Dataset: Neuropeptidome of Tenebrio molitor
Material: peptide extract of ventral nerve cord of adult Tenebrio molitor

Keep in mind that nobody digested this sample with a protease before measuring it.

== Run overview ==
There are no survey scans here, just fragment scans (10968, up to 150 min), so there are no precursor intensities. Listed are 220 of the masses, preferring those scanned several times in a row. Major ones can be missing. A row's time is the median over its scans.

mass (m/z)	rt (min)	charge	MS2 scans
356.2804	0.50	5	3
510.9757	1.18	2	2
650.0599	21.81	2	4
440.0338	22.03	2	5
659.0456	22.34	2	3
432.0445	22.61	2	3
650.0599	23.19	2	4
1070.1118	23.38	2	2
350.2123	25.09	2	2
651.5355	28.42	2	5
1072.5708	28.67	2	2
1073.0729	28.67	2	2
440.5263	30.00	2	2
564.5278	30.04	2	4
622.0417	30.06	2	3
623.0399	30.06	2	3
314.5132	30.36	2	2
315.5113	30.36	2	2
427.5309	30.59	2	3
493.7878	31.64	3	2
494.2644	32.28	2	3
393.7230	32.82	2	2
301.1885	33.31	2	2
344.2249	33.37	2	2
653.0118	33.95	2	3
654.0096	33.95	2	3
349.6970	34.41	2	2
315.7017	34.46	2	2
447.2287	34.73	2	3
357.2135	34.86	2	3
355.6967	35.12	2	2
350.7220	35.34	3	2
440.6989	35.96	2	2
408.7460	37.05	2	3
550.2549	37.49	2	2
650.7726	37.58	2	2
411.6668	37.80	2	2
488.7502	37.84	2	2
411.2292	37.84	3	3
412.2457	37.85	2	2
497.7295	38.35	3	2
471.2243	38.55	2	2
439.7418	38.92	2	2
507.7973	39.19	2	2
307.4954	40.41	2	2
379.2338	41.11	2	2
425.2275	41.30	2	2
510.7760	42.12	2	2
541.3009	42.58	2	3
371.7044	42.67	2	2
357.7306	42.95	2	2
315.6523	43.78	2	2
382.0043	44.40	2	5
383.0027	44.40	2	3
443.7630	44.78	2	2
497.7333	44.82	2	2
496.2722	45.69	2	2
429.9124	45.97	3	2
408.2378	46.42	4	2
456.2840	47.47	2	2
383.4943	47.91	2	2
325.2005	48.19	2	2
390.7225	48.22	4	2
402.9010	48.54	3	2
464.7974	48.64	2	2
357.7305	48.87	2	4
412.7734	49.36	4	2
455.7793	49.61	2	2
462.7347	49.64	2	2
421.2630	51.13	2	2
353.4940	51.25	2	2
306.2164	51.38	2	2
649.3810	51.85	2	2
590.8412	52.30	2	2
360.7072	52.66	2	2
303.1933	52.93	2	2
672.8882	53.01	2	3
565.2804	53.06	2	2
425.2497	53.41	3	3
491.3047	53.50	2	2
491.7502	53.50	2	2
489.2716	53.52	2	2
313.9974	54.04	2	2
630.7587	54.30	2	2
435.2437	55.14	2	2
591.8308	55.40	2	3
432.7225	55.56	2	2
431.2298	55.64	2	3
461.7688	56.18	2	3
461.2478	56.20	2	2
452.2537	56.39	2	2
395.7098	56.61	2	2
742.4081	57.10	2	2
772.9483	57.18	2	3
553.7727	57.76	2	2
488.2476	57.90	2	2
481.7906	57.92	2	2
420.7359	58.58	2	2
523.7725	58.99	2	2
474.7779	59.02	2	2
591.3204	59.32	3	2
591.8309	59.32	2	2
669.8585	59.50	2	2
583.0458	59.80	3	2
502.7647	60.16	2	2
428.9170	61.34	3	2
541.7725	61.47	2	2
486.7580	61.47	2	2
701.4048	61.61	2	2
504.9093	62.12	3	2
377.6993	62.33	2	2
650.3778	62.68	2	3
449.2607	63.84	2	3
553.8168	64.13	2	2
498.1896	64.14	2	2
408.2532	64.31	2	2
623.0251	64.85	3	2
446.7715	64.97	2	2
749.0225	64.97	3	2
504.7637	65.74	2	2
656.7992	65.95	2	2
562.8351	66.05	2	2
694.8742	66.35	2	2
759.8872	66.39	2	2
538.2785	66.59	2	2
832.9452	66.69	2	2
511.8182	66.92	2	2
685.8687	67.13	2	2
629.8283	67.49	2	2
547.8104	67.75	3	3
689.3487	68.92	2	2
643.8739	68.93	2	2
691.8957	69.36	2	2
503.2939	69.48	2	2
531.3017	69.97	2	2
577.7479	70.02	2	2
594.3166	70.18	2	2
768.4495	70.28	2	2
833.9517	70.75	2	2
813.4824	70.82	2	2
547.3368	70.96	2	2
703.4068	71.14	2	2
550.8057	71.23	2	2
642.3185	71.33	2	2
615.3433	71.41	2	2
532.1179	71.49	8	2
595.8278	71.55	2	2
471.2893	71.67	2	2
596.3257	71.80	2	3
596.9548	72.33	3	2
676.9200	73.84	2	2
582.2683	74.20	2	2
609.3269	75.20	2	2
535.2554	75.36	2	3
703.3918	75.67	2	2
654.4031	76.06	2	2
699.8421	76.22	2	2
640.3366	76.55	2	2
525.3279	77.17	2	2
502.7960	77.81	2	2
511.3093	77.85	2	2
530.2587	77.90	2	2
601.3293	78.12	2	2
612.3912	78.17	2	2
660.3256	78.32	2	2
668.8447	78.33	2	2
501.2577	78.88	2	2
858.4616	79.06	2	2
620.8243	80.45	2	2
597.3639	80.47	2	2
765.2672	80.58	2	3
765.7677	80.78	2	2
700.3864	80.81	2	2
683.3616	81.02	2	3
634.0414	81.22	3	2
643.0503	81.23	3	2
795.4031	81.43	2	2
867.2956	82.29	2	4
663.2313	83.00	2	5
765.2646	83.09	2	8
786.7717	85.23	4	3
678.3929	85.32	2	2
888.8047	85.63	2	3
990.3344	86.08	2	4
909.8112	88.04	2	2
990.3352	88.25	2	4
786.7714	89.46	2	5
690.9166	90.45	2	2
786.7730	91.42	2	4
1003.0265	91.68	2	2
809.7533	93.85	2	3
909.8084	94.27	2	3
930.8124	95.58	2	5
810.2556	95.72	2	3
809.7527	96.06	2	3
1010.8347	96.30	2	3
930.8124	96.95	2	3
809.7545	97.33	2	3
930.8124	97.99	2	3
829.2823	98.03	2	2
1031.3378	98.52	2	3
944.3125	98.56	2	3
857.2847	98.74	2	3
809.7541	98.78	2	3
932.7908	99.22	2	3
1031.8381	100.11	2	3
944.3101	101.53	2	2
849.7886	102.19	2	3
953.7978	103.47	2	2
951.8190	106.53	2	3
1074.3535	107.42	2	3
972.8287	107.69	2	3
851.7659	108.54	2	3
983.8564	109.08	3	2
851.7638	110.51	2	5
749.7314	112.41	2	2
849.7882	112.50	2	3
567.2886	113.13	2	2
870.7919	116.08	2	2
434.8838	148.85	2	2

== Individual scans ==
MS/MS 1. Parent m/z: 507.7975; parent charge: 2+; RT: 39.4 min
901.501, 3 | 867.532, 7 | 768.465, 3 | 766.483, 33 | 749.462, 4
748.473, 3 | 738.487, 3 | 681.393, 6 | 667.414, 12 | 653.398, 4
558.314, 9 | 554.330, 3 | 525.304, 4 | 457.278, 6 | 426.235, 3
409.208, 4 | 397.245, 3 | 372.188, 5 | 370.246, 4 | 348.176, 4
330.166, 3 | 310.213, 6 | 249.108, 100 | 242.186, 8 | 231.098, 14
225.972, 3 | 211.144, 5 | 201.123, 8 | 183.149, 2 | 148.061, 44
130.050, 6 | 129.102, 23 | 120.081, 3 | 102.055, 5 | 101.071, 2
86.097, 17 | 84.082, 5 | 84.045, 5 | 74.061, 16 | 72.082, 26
Fragment matches:
| m/z | ion |
|---|---|
| 148.06 | y1+ |
| 249.11 | y2+ |
| 348.18 | y3+ |
| 558.31 | y5+ |
| 901.50 | y8+ |
| 242.19 | b2+ |
| 370.25 | b3+ |
| 457.28 | b4+ |
| 554.33 | b5+ |
| 667.41 | b6+ |
| 766.48 | b7+ |
| 867.53 | b8+ |
| 130.05 | y1-H2O+ |
| 231.10 | y2-H2O+ |
| 330.17 | y3-H2O+ |
| 748.47 | b7-H2O+ |
| 749.46 | b7-NH3+ |
| 738.49 | a7+ |
| 183.15 | int(PL-CO) |
| 201.12 | int(VT) |
| 211.14 | int(PL) |
| 310.21 | int(PLV) |
| 397.25 | int(SPLV) |
| 426.24 | int(QSPL) |
| 72.08 | imm. V |
| 74.06 | imm. T |
| 84.05 | imm. E-H2O |
| 84.08 | imm. K-NH3 |
| 86.10 | imm. L/I |
| 101.07 | imm. Q |
| 102.06 | imm. E |
Candidates:
1) LKQSPLVTE | 0.99

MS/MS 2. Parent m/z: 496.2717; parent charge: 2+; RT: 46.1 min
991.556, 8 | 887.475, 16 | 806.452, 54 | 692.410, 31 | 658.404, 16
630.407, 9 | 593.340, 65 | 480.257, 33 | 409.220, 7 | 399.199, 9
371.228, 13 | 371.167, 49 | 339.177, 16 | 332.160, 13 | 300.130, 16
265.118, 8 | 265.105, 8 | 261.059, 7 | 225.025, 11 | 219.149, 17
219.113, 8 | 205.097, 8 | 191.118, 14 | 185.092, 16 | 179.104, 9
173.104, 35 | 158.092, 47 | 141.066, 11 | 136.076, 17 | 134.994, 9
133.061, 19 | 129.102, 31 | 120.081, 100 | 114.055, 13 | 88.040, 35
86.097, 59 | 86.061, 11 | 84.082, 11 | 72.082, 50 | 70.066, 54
Fragment matches:
| m/z | ion |
|---|---|
| 409.22 | y3+ |
| 480.26 | y4+ |
| 593.34 | y5+ |
| 692.41 | y6+ |
| 806.45 | y7+ |
| 300.13 | b3+ |
| 399.20 | b4+ |
| 158.09 | a2+ |
| 72.08 | imm. V |
| 86.10 | imm. L/I |
| 136.08 | imm. Y |
Candidates:
1) NANVLARYA | 0.99

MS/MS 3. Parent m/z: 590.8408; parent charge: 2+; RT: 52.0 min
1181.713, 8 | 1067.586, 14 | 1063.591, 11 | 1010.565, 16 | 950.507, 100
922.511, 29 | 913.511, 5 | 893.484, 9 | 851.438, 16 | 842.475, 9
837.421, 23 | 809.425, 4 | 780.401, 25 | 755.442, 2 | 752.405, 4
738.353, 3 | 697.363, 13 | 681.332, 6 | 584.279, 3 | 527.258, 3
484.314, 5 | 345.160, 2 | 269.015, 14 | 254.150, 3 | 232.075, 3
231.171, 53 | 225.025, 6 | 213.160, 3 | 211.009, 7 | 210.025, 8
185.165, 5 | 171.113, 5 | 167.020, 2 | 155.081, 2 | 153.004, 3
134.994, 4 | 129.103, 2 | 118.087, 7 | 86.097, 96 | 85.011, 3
Fragment matches:
| m/z | ion |
|---|---|
| 118.09 | y1+ |
| 231.17 | y2+ |
| 484.31 | y5+ |
| 755.44 | y7+ |
| 842.48 | y8+ |
| 913.51 | y9+ |
| 1010.57 | y10+ |
| 1067.59 | y11+ |
| 171.11 | b2+ |
| 697.36 | b7+ |
| 851.44 | b9+ |
| 950.51 | b10+ |
| 1063.59 | b11+ |
| 213.16 | y2-H2O+ |
| 922.51 | a10+ |
| 155.08 | int(GP) |
| 254.15 | int(PGV) |
| 527.26 | int(PASRD) |
| 86.10 | imm. L/I |
Candidates:
1) IGPASRDPGVLV | 0.99

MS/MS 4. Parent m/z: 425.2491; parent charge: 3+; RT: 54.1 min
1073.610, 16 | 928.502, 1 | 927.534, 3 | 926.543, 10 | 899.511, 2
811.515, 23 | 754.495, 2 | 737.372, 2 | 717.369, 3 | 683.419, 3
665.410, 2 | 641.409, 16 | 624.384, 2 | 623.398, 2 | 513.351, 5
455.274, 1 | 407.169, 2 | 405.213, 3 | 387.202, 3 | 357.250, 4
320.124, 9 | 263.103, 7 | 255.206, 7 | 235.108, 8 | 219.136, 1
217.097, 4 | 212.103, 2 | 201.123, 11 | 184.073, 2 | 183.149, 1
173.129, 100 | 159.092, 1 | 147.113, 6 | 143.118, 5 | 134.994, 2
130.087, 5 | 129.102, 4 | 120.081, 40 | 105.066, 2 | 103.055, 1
Fragment matches:
| m/z | ion |
|---|---|
| 147.11 | y1+ |
| 357.25 | y3+ |
| 513.35 | y4+ |
| 641.41 | y5+ |
| 754.50 | y6+ |
| 811.52 | y7+ |
| 926.54 | y8+ |
| 1073.61 | y9+ |
| 201.12 | b2+ |
| 129.10 | y1-H2O+ |
| 130.09 | y1-NH3+ |
| 624.38 | y5-NH3+ |
| 173.13 | a2+ |
| 235.11 | int(FD-CO) |
| 263.10 | int(FD) |
| 320.12 | int(FDG) |
| 455.27 | int(GIQR) |
| 120.08 | imm. F |
Candidates:
1) SIFDGIQRPLK | 0.99

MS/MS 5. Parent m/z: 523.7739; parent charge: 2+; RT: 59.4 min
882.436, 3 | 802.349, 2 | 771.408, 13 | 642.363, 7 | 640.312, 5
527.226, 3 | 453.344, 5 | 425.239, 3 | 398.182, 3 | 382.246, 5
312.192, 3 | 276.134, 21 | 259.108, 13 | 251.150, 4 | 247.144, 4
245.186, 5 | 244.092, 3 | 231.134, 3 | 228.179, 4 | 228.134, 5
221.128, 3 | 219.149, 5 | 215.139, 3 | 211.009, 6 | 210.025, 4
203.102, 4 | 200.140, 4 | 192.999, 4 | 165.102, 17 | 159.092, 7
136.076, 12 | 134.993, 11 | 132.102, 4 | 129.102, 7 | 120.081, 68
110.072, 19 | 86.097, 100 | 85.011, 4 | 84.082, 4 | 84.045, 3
Fragment matches:
| m/z | ion |
|---|---|
| 132.10 | y1+ |
| 245.19 | y2+ |
| 382.25 | y3+ |
| 642.36 | y5+ |
| 771.41 | y6+ |
| 276.13 | b2+ |
| 802.35 | b6+ |
| 882.44 | y7-NH3+ |
| 259.11 | b2-NH3+ |
| 251.15 | int(LH) |
| 527.23 | int(EM[Oxidation]LH) |
| 84.05 | imm. E-H2O |
| 86.10 | imm. L/I |
| 110.07 | imm. H |
| 120.08 | imm. F |
Candidates:
1) FQEM[Oxidation]LHIL | 0.99

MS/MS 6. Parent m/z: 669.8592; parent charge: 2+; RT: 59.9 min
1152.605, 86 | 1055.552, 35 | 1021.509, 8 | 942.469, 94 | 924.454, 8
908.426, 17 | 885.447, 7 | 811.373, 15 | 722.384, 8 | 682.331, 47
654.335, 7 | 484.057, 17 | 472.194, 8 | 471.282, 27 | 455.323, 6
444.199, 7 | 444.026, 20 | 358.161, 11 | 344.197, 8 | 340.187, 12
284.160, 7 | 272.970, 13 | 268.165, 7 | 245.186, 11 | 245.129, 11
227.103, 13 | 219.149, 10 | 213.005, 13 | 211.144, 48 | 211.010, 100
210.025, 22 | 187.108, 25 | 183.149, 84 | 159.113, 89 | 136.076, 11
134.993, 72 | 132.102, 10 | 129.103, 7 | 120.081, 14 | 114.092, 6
Fragment matches:
| m/z | ion |
|---|---|
| 132.10 | y1+ |
| 245.19 | y2+ |
| 471.28 | y4+ |
| 722.38 | y6+ |
| 885.45 | y7+ |
| 942.47 | y8+ |
| 1055.55 | y9+ |
| 1152.61 | y10+ |
| 187.11 | b2+ |
| 284.16 | b3+ |
| 114.09 | y1-H2O+ |
| 924.45 | y8-H2O+ |
| 159.11 | a2+ |
| 183.15 | int(PI-CO) |
| 211.14 | int(PI) |
| 227.10 | int(PE) |
| 268.17 | int(PIG) |
| 340.19 | int(PEL) |
| 472.19 | int(GYNH) |
| 682.33 | int(PIGYNH) |
| 136.08 | imm. Y |
Candidates:
1) SVPIGYNHPELL | 0.85
2) SVPLGYNHPELL | 0.10
These differ only by I and L, which have the same mass.

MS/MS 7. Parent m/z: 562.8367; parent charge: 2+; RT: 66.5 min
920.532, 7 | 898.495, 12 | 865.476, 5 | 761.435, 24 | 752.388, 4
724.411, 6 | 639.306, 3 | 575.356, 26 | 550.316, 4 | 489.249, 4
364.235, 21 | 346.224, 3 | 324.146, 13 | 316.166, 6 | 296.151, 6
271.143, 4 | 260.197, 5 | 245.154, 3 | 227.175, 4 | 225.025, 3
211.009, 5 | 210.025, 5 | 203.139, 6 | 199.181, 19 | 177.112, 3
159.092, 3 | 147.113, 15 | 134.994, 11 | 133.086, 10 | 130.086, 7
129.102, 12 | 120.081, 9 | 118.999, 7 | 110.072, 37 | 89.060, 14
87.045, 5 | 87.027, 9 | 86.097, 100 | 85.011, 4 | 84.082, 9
Fragment matches:
| m/z | ion |
|---|---|
| 147.11 | y1+ |
| 260.20 | y2+ |
| 575.36 | y5+ |
| 761.44 | y6+ |
| 898.50 | y7+ |
| 227.18 | b2+ |
| 364.24 | b3+ |
| 550.32 | b4+ |
| 865.48 | b7+ |
| 129.10 | y1-H2O+ |
| 130.09 | y1-NH3+ |
| 346.22 | b3-H2O+ |
| 199.18 | a2+ |
| 296.15 | int(HW-CO) |
| 316.17 | int(PFA) |
| 324.15 | int(HW) |
| 84.08 | imm. K-NH3 |
| 86.10 | imm. L/I |
| 110.07 | imm. H |
| 120.08 | imm. F |
| 159.09 | imm. W |
Candidates:
1) LIHWPFALK | 0.99

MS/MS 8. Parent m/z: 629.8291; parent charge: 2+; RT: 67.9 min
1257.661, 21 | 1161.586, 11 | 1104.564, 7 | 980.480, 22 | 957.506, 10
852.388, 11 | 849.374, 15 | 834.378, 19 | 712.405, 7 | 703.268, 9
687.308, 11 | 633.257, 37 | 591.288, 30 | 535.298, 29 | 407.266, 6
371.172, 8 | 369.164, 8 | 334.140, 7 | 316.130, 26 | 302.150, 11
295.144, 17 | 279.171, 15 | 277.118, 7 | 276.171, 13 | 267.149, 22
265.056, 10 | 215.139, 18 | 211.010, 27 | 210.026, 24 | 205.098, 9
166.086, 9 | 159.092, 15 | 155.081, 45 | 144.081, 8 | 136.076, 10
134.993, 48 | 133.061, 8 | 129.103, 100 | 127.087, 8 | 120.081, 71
Fragment matches:
| m/z | ion |
|---|---|
| 166.09 | y1+ |
| 279.17 | y2+ |
| 407.27 | y3+ |
| 712.41 | y6+ |
| 957.51 | y9+ |
| 1104.56 | y10+ |
| 1161.59 | y11+ |
| 155.08 | b2+ |
| 302.15 | b3+ |
| 852.39 | b9+ |
| 980.48 | b10+ |
| 371.17 | b4-H2O+ |
| 687.31 | b8-H2O+ |
| 834.38 | b9-H2O+ |
| 127.09 | a2+ |
| 120.08 | imm. F |
Candidates:
1) PGFSSAGTFKIF | 0.99

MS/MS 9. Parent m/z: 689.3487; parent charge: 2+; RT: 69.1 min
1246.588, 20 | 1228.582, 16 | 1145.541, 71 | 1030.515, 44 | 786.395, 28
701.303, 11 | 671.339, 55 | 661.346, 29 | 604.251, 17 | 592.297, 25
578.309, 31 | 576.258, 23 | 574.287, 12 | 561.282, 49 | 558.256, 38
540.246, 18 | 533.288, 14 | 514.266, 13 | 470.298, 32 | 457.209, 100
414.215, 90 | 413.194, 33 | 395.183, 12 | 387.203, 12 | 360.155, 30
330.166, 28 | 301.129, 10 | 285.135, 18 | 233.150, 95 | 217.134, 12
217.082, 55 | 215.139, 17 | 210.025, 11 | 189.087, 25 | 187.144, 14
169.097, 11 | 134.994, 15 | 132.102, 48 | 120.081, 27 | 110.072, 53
Fragment matches:
| m/z | ion |
|---|---|
| 132.10 | y1+ |
| 233.15 | y2+ |
| 592.30 | y5+ |
| 414.22 | b3+ |
| 561.28 | b4+ |
| 786.40 | b6+ |
| 1030.52 | b8+ |
| 1145.54 | b9+ |
| 1246.59 | b10+ |
| 215.14 | y2-H2O+ |
| 330.17 | y3-H2O+ |
| 574.29 | y5-H2O+ |
| 1228.58 | b10-H2O+ |
| 533.29 | a4+ |
| 189.09 | int(DT-CO) |
| 217.08 | int(DT) |
| 285.14 | int(HF) |
| 301.13 | int(YH) |
| 360.16 | int(PFD) |
| 413.19 | int(HFQ) |
| 457.21 | int(PPFD) |
| 558.26 | int(PPFDT) |
| 576.26 | int(YHFQ) |
| 110.07 | imm. H |
| 120.08 | imm. F |
Candidates:
1) IYHFQPPFDTL | 0.98

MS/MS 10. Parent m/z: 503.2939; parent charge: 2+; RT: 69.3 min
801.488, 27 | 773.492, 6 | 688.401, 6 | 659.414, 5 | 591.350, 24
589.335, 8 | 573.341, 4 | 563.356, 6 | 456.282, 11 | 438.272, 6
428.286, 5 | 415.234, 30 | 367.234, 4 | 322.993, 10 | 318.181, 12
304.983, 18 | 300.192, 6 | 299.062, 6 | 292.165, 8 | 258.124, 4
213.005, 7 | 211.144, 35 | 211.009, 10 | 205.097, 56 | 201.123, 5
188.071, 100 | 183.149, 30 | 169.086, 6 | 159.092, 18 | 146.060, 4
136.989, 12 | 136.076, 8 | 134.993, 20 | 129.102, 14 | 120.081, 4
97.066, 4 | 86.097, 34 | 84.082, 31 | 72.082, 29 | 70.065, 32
Fragment matches:
| m/z | ion |
|---|---|
| 205.10 | y1+ |
| 318.18 | y2+ |
| 415.23 | y3+ |
| 292.17 | b2+ |
| 591.35 | b5+ |
| 688.40 | b6+ |
| 801.49 | b7+ |
| 573.34 | b5-H2O+ |
| 563.36 | a5+ |
| 773.49 | a7+ |
| 183.15 | int(PL-CO) |
| 201.12 | int(SL) |
| 211.14 | int(PL) |
| 300.19 | int(SLV) |
| 428.29 | int(KSLV) |
| 70.07 | imm. P |
| 72.08 | imm. V |
| 84.08 | imm. K-NH3 |
| 86.10 | imm. L/I |
| 136.08 | imm. Y |
| 159.09 | imm. W |
Candidates:
1) YKSLVPLW | 0.98

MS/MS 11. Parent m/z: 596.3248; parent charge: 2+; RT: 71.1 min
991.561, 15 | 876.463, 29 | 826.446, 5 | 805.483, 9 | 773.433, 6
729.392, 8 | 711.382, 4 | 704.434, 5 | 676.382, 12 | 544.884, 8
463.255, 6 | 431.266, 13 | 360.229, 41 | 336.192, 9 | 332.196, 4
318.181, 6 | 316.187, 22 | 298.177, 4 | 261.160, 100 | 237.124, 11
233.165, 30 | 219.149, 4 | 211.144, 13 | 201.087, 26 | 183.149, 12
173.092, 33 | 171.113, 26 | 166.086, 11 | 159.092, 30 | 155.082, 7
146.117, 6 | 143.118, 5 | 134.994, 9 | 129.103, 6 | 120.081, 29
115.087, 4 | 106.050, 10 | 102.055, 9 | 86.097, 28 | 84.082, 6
Fragment matches:
| m/z | ion |
|---|---|
| 106.05 | y1+ |
| 316.19 | y3+ |
| 463.26 | y4+ |
| 704.43 | y6+ |
| 805.48 | y7+ |
| 991.56 | y8+ |
| 201.09 | b2+ |
| 729.39 | b6+ |
| 876.46 | b7+ |
| 298.18 | y3-H2O+ |
| 711.38 | b6-H2O+ |
| 173.09 | a2+ |
| 183.15 | int(PL-CO) |
| 211.14 | int(PL) |
| 233.17 | int(LF-CO) |
| 261.16 | int(LF) |
| 84.08 | imm. K-NH3 |
| 86.10 | imm. L/I |
| 102.06 | imm. E |
| 120.08 | imm. F |
| 159.09 | imm. W |
Candidates:
1) AEWTKLFPLS | 0.99

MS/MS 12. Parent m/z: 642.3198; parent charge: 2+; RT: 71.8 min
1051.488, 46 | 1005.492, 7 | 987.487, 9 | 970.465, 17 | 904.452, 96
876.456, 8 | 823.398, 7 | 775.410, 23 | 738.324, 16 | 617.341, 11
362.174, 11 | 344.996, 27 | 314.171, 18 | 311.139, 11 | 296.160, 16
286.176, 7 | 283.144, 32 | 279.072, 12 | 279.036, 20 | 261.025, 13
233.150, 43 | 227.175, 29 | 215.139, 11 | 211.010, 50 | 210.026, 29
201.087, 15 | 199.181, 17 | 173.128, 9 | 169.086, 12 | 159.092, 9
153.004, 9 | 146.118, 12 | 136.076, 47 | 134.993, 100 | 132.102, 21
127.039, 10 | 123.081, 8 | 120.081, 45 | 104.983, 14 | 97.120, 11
Fragment matches:
| m/z | ion |
|---|---|
| 132.10 | y1+ |
| 233.15 | y2+ |
| 823.40 | y7+ |
| 970.47 | y8+ |
| 201.09 | b2+ |
| 314.17 | b3+ |
| 617.34 | b5+ |
| 775.41 | b7+ |
| 904.45 | b8+ |
| 1051.49 | b9+ |
| 215.14 | y2-H2O+ |
| 362.17 | y3-H2O+ |
| 296.16 | b3-H2O+ |
| 987.49 | b9-CH4SO+ |
| 286.18 | a3+ |
| 876.46 | a8+ |
| 120.08 | imm. F |
Candidates:
1) [Acetyl]-ASLFRSAEM[Oxidation]TL | 0.99

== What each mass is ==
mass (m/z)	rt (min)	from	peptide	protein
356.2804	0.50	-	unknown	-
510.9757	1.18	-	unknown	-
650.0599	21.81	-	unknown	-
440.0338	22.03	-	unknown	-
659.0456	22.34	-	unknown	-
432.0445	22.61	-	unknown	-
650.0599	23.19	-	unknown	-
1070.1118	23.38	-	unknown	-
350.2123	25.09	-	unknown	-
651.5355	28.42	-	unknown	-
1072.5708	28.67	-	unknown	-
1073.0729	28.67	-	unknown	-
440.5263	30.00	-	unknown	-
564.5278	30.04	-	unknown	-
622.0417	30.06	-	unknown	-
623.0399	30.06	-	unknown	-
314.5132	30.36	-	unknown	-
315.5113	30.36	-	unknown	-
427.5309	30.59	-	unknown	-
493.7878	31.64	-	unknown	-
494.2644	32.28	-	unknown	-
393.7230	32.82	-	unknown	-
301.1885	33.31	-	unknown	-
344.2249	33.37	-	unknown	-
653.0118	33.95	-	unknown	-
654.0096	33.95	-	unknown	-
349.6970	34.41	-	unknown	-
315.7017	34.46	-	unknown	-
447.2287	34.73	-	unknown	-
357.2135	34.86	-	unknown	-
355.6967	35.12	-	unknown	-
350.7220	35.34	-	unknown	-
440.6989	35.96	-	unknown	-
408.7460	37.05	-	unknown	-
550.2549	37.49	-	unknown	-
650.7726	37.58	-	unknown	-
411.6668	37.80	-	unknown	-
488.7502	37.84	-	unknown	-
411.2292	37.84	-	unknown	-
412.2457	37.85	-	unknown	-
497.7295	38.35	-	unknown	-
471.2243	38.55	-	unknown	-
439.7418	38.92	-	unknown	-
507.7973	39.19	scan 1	LKQSPLVTE	Malate dehydrogenase, mitochondrial (A0A8J6HL06)
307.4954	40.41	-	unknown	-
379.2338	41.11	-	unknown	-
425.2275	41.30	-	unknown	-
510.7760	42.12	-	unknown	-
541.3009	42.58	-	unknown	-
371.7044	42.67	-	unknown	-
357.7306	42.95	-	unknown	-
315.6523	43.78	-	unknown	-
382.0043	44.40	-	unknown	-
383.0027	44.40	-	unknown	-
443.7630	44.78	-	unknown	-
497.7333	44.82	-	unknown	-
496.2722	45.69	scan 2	NANVLARYA	Fructose-bisphosphate aldolase (A0A8J6LDK0)
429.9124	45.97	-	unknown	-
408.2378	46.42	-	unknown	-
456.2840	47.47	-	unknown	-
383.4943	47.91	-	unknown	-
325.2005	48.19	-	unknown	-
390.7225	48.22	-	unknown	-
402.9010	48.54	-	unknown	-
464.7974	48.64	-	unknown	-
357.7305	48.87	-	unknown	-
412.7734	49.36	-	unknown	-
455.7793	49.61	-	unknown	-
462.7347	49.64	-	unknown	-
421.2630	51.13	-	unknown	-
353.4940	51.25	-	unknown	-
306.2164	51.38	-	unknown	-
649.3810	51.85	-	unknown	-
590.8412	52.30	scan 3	IGPASRDPGVLV	Pyruvate kinase (A0A8J6HG43)
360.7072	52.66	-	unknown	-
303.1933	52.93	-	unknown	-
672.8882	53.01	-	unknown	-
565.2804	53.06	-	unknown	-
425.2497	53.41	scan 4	SIFDGIQRPLK	H(+)-transporting two-sector ATPase (A0A8J6HBU8)
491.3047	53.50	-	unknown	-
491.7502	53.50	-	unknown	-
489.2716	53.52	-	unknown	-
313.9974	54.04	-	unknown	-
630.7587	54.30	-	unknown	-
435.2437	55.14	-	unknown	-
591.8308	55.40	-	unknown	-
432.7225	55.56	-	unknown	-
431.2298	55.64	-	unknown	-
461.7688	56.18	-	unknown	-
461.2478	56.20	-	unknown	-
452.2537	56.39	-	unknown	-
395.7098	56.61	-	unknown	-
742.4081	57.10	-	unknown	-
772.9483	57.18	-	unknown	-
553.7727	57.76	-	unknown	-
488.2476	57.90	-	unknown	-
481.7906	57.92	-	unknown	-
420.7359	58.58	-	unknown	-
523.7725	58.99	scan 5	FQEM[Oxidation]LHIL	Spectrin beta chain, non-erythrocytic 2 (A0A8J6LI77)
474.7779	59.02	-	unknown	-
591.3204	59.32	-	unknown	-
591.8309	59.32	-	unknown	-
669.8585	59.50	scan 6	SVPIGYNHPELL	(S)-3-amino-2-methylpropionate transaminase (A0A8J6LCL6)
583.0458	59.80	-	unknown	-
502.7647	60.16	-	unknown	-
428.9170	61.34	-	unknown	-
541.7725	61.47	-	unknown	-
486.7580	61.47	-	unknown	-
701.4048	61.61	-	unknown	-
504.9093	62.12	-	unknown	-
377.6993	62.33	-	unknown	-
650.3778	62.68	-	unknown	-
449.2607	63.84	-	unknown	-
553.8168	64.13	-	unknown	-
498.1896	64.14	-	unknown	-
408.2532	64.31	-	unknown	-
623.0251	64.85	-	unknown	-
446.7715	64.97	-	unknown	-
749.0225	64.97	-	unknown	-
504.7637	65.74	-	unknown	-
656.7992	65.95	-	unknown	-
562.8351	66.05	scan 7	LIHWPFALK	NADP-dependent oxidoreductase domain-containing protein (A0A8J6L751)
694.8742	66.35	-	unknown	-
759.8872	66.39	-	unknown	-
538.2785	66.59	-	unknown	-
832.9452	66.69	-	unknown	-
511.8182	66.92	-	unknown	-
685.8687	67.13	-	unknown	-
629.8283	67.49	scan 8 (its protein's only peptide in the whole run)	PGFSSAGTFKIF	receptor protein serine/threonine kinase (A0A8J6L5D4) (rests on one peptide)
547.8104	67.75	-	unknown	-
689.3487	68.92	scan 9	IYHFQPPFDTL	Basement membrane-specific heparan sulfate proteoglycan core protein (A0A8J6HA11)
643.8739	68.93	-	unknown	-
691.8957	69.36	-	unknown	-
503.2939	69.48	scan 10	YKSLVPLW	Phosphate carrier protein, mitochondrial (A0A8J6LFG9)
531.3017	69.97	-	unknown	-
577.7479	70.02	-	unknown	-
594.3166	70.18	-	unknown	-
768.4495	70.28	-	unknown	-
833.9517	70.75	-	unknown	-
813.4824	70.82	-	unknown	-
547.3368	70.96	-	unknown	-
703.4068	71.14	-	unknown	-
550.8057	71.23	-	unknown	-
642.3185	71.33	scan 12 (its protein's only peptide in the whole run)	[Acetyl]-ASLFRSAEM[Oxidation]TL	V-type proton ATPase subunit a (A0A1Y0AWQ7) (rests on one peptide)
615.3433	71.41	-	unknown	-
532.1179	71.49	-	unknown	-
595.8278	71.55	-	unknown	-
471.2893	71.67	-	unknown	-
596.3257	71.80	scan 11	AEWTKLFPLS	Carboxylic ester hydrolase (A0A0K1YW83)
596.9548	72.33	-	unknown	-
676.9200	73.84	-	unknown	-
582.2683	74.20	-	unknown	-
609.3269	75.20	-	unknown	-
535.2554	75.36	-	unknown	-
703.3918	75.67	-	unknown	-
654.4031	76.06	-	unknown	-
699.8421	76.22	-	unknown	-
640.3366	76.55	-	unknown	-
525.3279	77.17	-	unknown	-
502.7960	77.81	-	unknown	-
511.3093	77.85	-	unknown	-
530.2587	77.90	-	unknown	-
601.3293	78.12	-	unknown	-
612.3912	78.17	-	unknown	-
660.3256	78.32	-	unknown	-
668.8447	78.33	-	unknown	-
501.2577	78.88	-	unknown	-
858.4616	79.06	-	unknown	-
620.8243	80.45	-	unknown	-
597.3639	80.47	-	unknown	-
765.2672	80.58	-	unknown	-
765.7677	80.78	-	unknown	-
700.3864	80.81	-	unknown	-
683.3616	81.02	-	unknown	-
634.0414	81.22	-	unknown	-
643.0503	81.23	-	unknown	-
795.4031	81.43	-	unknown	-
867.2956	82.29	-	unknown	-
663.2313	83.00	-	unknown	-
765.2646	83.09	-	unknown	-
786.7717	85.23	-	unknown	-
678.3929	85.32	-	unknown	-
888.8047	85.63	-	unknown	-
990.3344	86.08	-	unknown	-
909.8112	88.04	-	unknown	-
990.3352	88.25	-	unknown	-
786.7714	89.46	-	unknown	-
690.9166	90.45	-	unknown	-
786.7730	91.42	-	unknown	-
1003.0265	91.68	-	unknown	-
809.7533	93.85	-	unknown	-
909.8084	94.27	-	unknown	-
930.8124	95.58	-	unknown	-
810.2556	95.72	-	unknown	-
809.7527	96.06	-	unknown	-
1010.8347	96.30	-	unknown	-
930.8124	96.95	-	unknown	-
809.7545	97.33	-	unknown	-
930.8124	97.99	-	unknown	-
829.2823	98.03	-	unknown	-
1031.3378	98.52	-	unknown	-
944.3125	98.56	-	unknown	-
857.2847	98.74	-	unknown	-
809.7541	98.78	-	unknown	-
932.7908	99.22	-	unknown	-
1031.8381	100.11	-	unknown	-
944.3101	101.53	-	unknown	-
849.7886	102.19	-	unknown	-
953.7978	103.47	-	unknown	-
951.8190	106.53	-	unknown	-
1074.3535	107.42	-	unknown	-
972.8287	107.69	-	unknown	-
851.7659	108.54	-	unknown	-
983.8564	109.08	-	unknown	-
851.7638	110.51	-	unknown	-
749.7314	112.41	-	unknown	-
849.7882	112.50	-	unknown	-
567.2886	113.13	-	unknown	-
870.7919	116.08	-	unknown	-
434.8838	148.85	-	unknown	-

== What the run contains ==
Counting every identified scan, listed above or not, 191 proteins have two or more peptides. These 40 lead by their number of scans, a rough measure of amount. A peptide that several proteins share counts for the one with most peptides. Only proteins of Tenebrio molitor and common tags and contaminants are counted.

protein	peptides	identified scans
Carboxylic ester hydrolase (A0A0K1YW83)	81	92
Fructose-bisphosphate aldolase (GEV33_013695, A0A8J6LDK0)	26	30
Intraflagellar transport protein 56 (GEV33_011209, A0A8J6HBF3)	22	24
glutathione transferase (GSTs2, A0A077D0C3)	20	22
Uncharacterized protein (GEV33_013914, A0A8J6H6Z1)	20	21
Malate dehydrogenase, mitochondrial (GEV33_006539, A0A8J6HL06)	18	18
(S)-3-amino-2-methylpropionate transaminase (GEV33_007176, A0A8J6LCL6)	17	18
Elongation factor 1-alpha (GEV33_007756, A0A8J6LAR4)	17	17
Spectrin alpha chain (GEV33_009626, A0A8J6HEM6)	17	17
glyceraldehyde-3-phosphate dehydrogenase (phosphorylating) (GEV33_007948, A0A8J6HIR4)	15	17
Basement membrane-specific heparan sulfate proteoglycan core protein (GEV33_012193, A0A8J6HA11)	16	16
Multifunctional fusion protein (GEV33_012093, A0A8J6L9A6)	15	15
ATP synthase subunit beta (GEV33_008295, A0A8J6HHL0)	14	15
Malic enzyme (GEV33_010636, A0A8J6HDE1)	13	14
Fatty acid-binding protein, muscle (GEV33_010106, A0A8J6HDJ3)	12	14
Proline dehydrogenase 1, mitochondrial (GEV33_014417, A0A8J6H5N2)	13	13
Citrate synthase (GEV33_010888, A0A8J6LGA6)	13	13
Voltage-dependent anion-selective channel (GEV33_012899, A0A8J6H801)	13	13
Apolipophorin (GEV33_014302, A0A8J6LD42)	12	12
Peroxiredoxin-5 (GEV33_002862, A0A8J6HSB9)	12	12
Trypsin (P00761, Sus scrofa), a common contaminant	11	12
NADP-dependent oxidoreductase domain-containing protein (GEV33_014433, A0A8J6L751)	10	12
Uncharacterized protein (GEV33_010743, A0A8J6L5V1)	10	12
ATP synthase subunit alpha (GEV33_002943, A0A8J6LEG5)	9	12
Ankyrin-3 (GEV33_008852, A0A8J6LBY9)	11	11
Uncharacterized protein (GEV33_002357, A0A8J6LIT0)	10	10
NEDD8 carrier protein (GEV33_012098, A0A8J6H9W8)	10	10
Malate dehydrogenase (GEV33_011357, A0A8J6H445)	10	10
2-(3-amino-3-carboxypropyl)histidine synthase subunit 1 (GEV33_009815, A0A8J6L7H7)	9	10
Enolase (GEV33_003894, A0A8J6HQE3)	9	10
SHSP domain-containing protein (GEV33_008110, A0A8J6HHD5)	8	10
N-acyl-aliphatic-L-amino acid amidohydrolase (GEV33_014350, A0A8J6H5G1)	9	9
Enoyl reductase (ER) domain-containing protein (GEV33_014167, A0A8J6H7D6)	9	9
DNA sliding clamp PCNA (GEV33_011789, A0A8J6HB18)	8	9
Tubulin alpha chain (GEV33_008697, A0A8J6HG40)	7	9
glutamine--tRNA ligase (GEV33_008428, A0A8J6HGN2)	8	8
Probable methylmalonate-semialdehyde/malonate-semialdehyde dehydrogenase [acylating], mitochondrial (GEV33_009375, A0A8J6H7I0)	8	8
Fibronectin type-III domain-containing protein (GEV33_011733, A0A8J6LFN4)	8	8
Pyruvate kinase (GEV33_008774, A0A8J6HG43)	8	8
Neuropeptide-like1 (A0A977SQ96)	8	8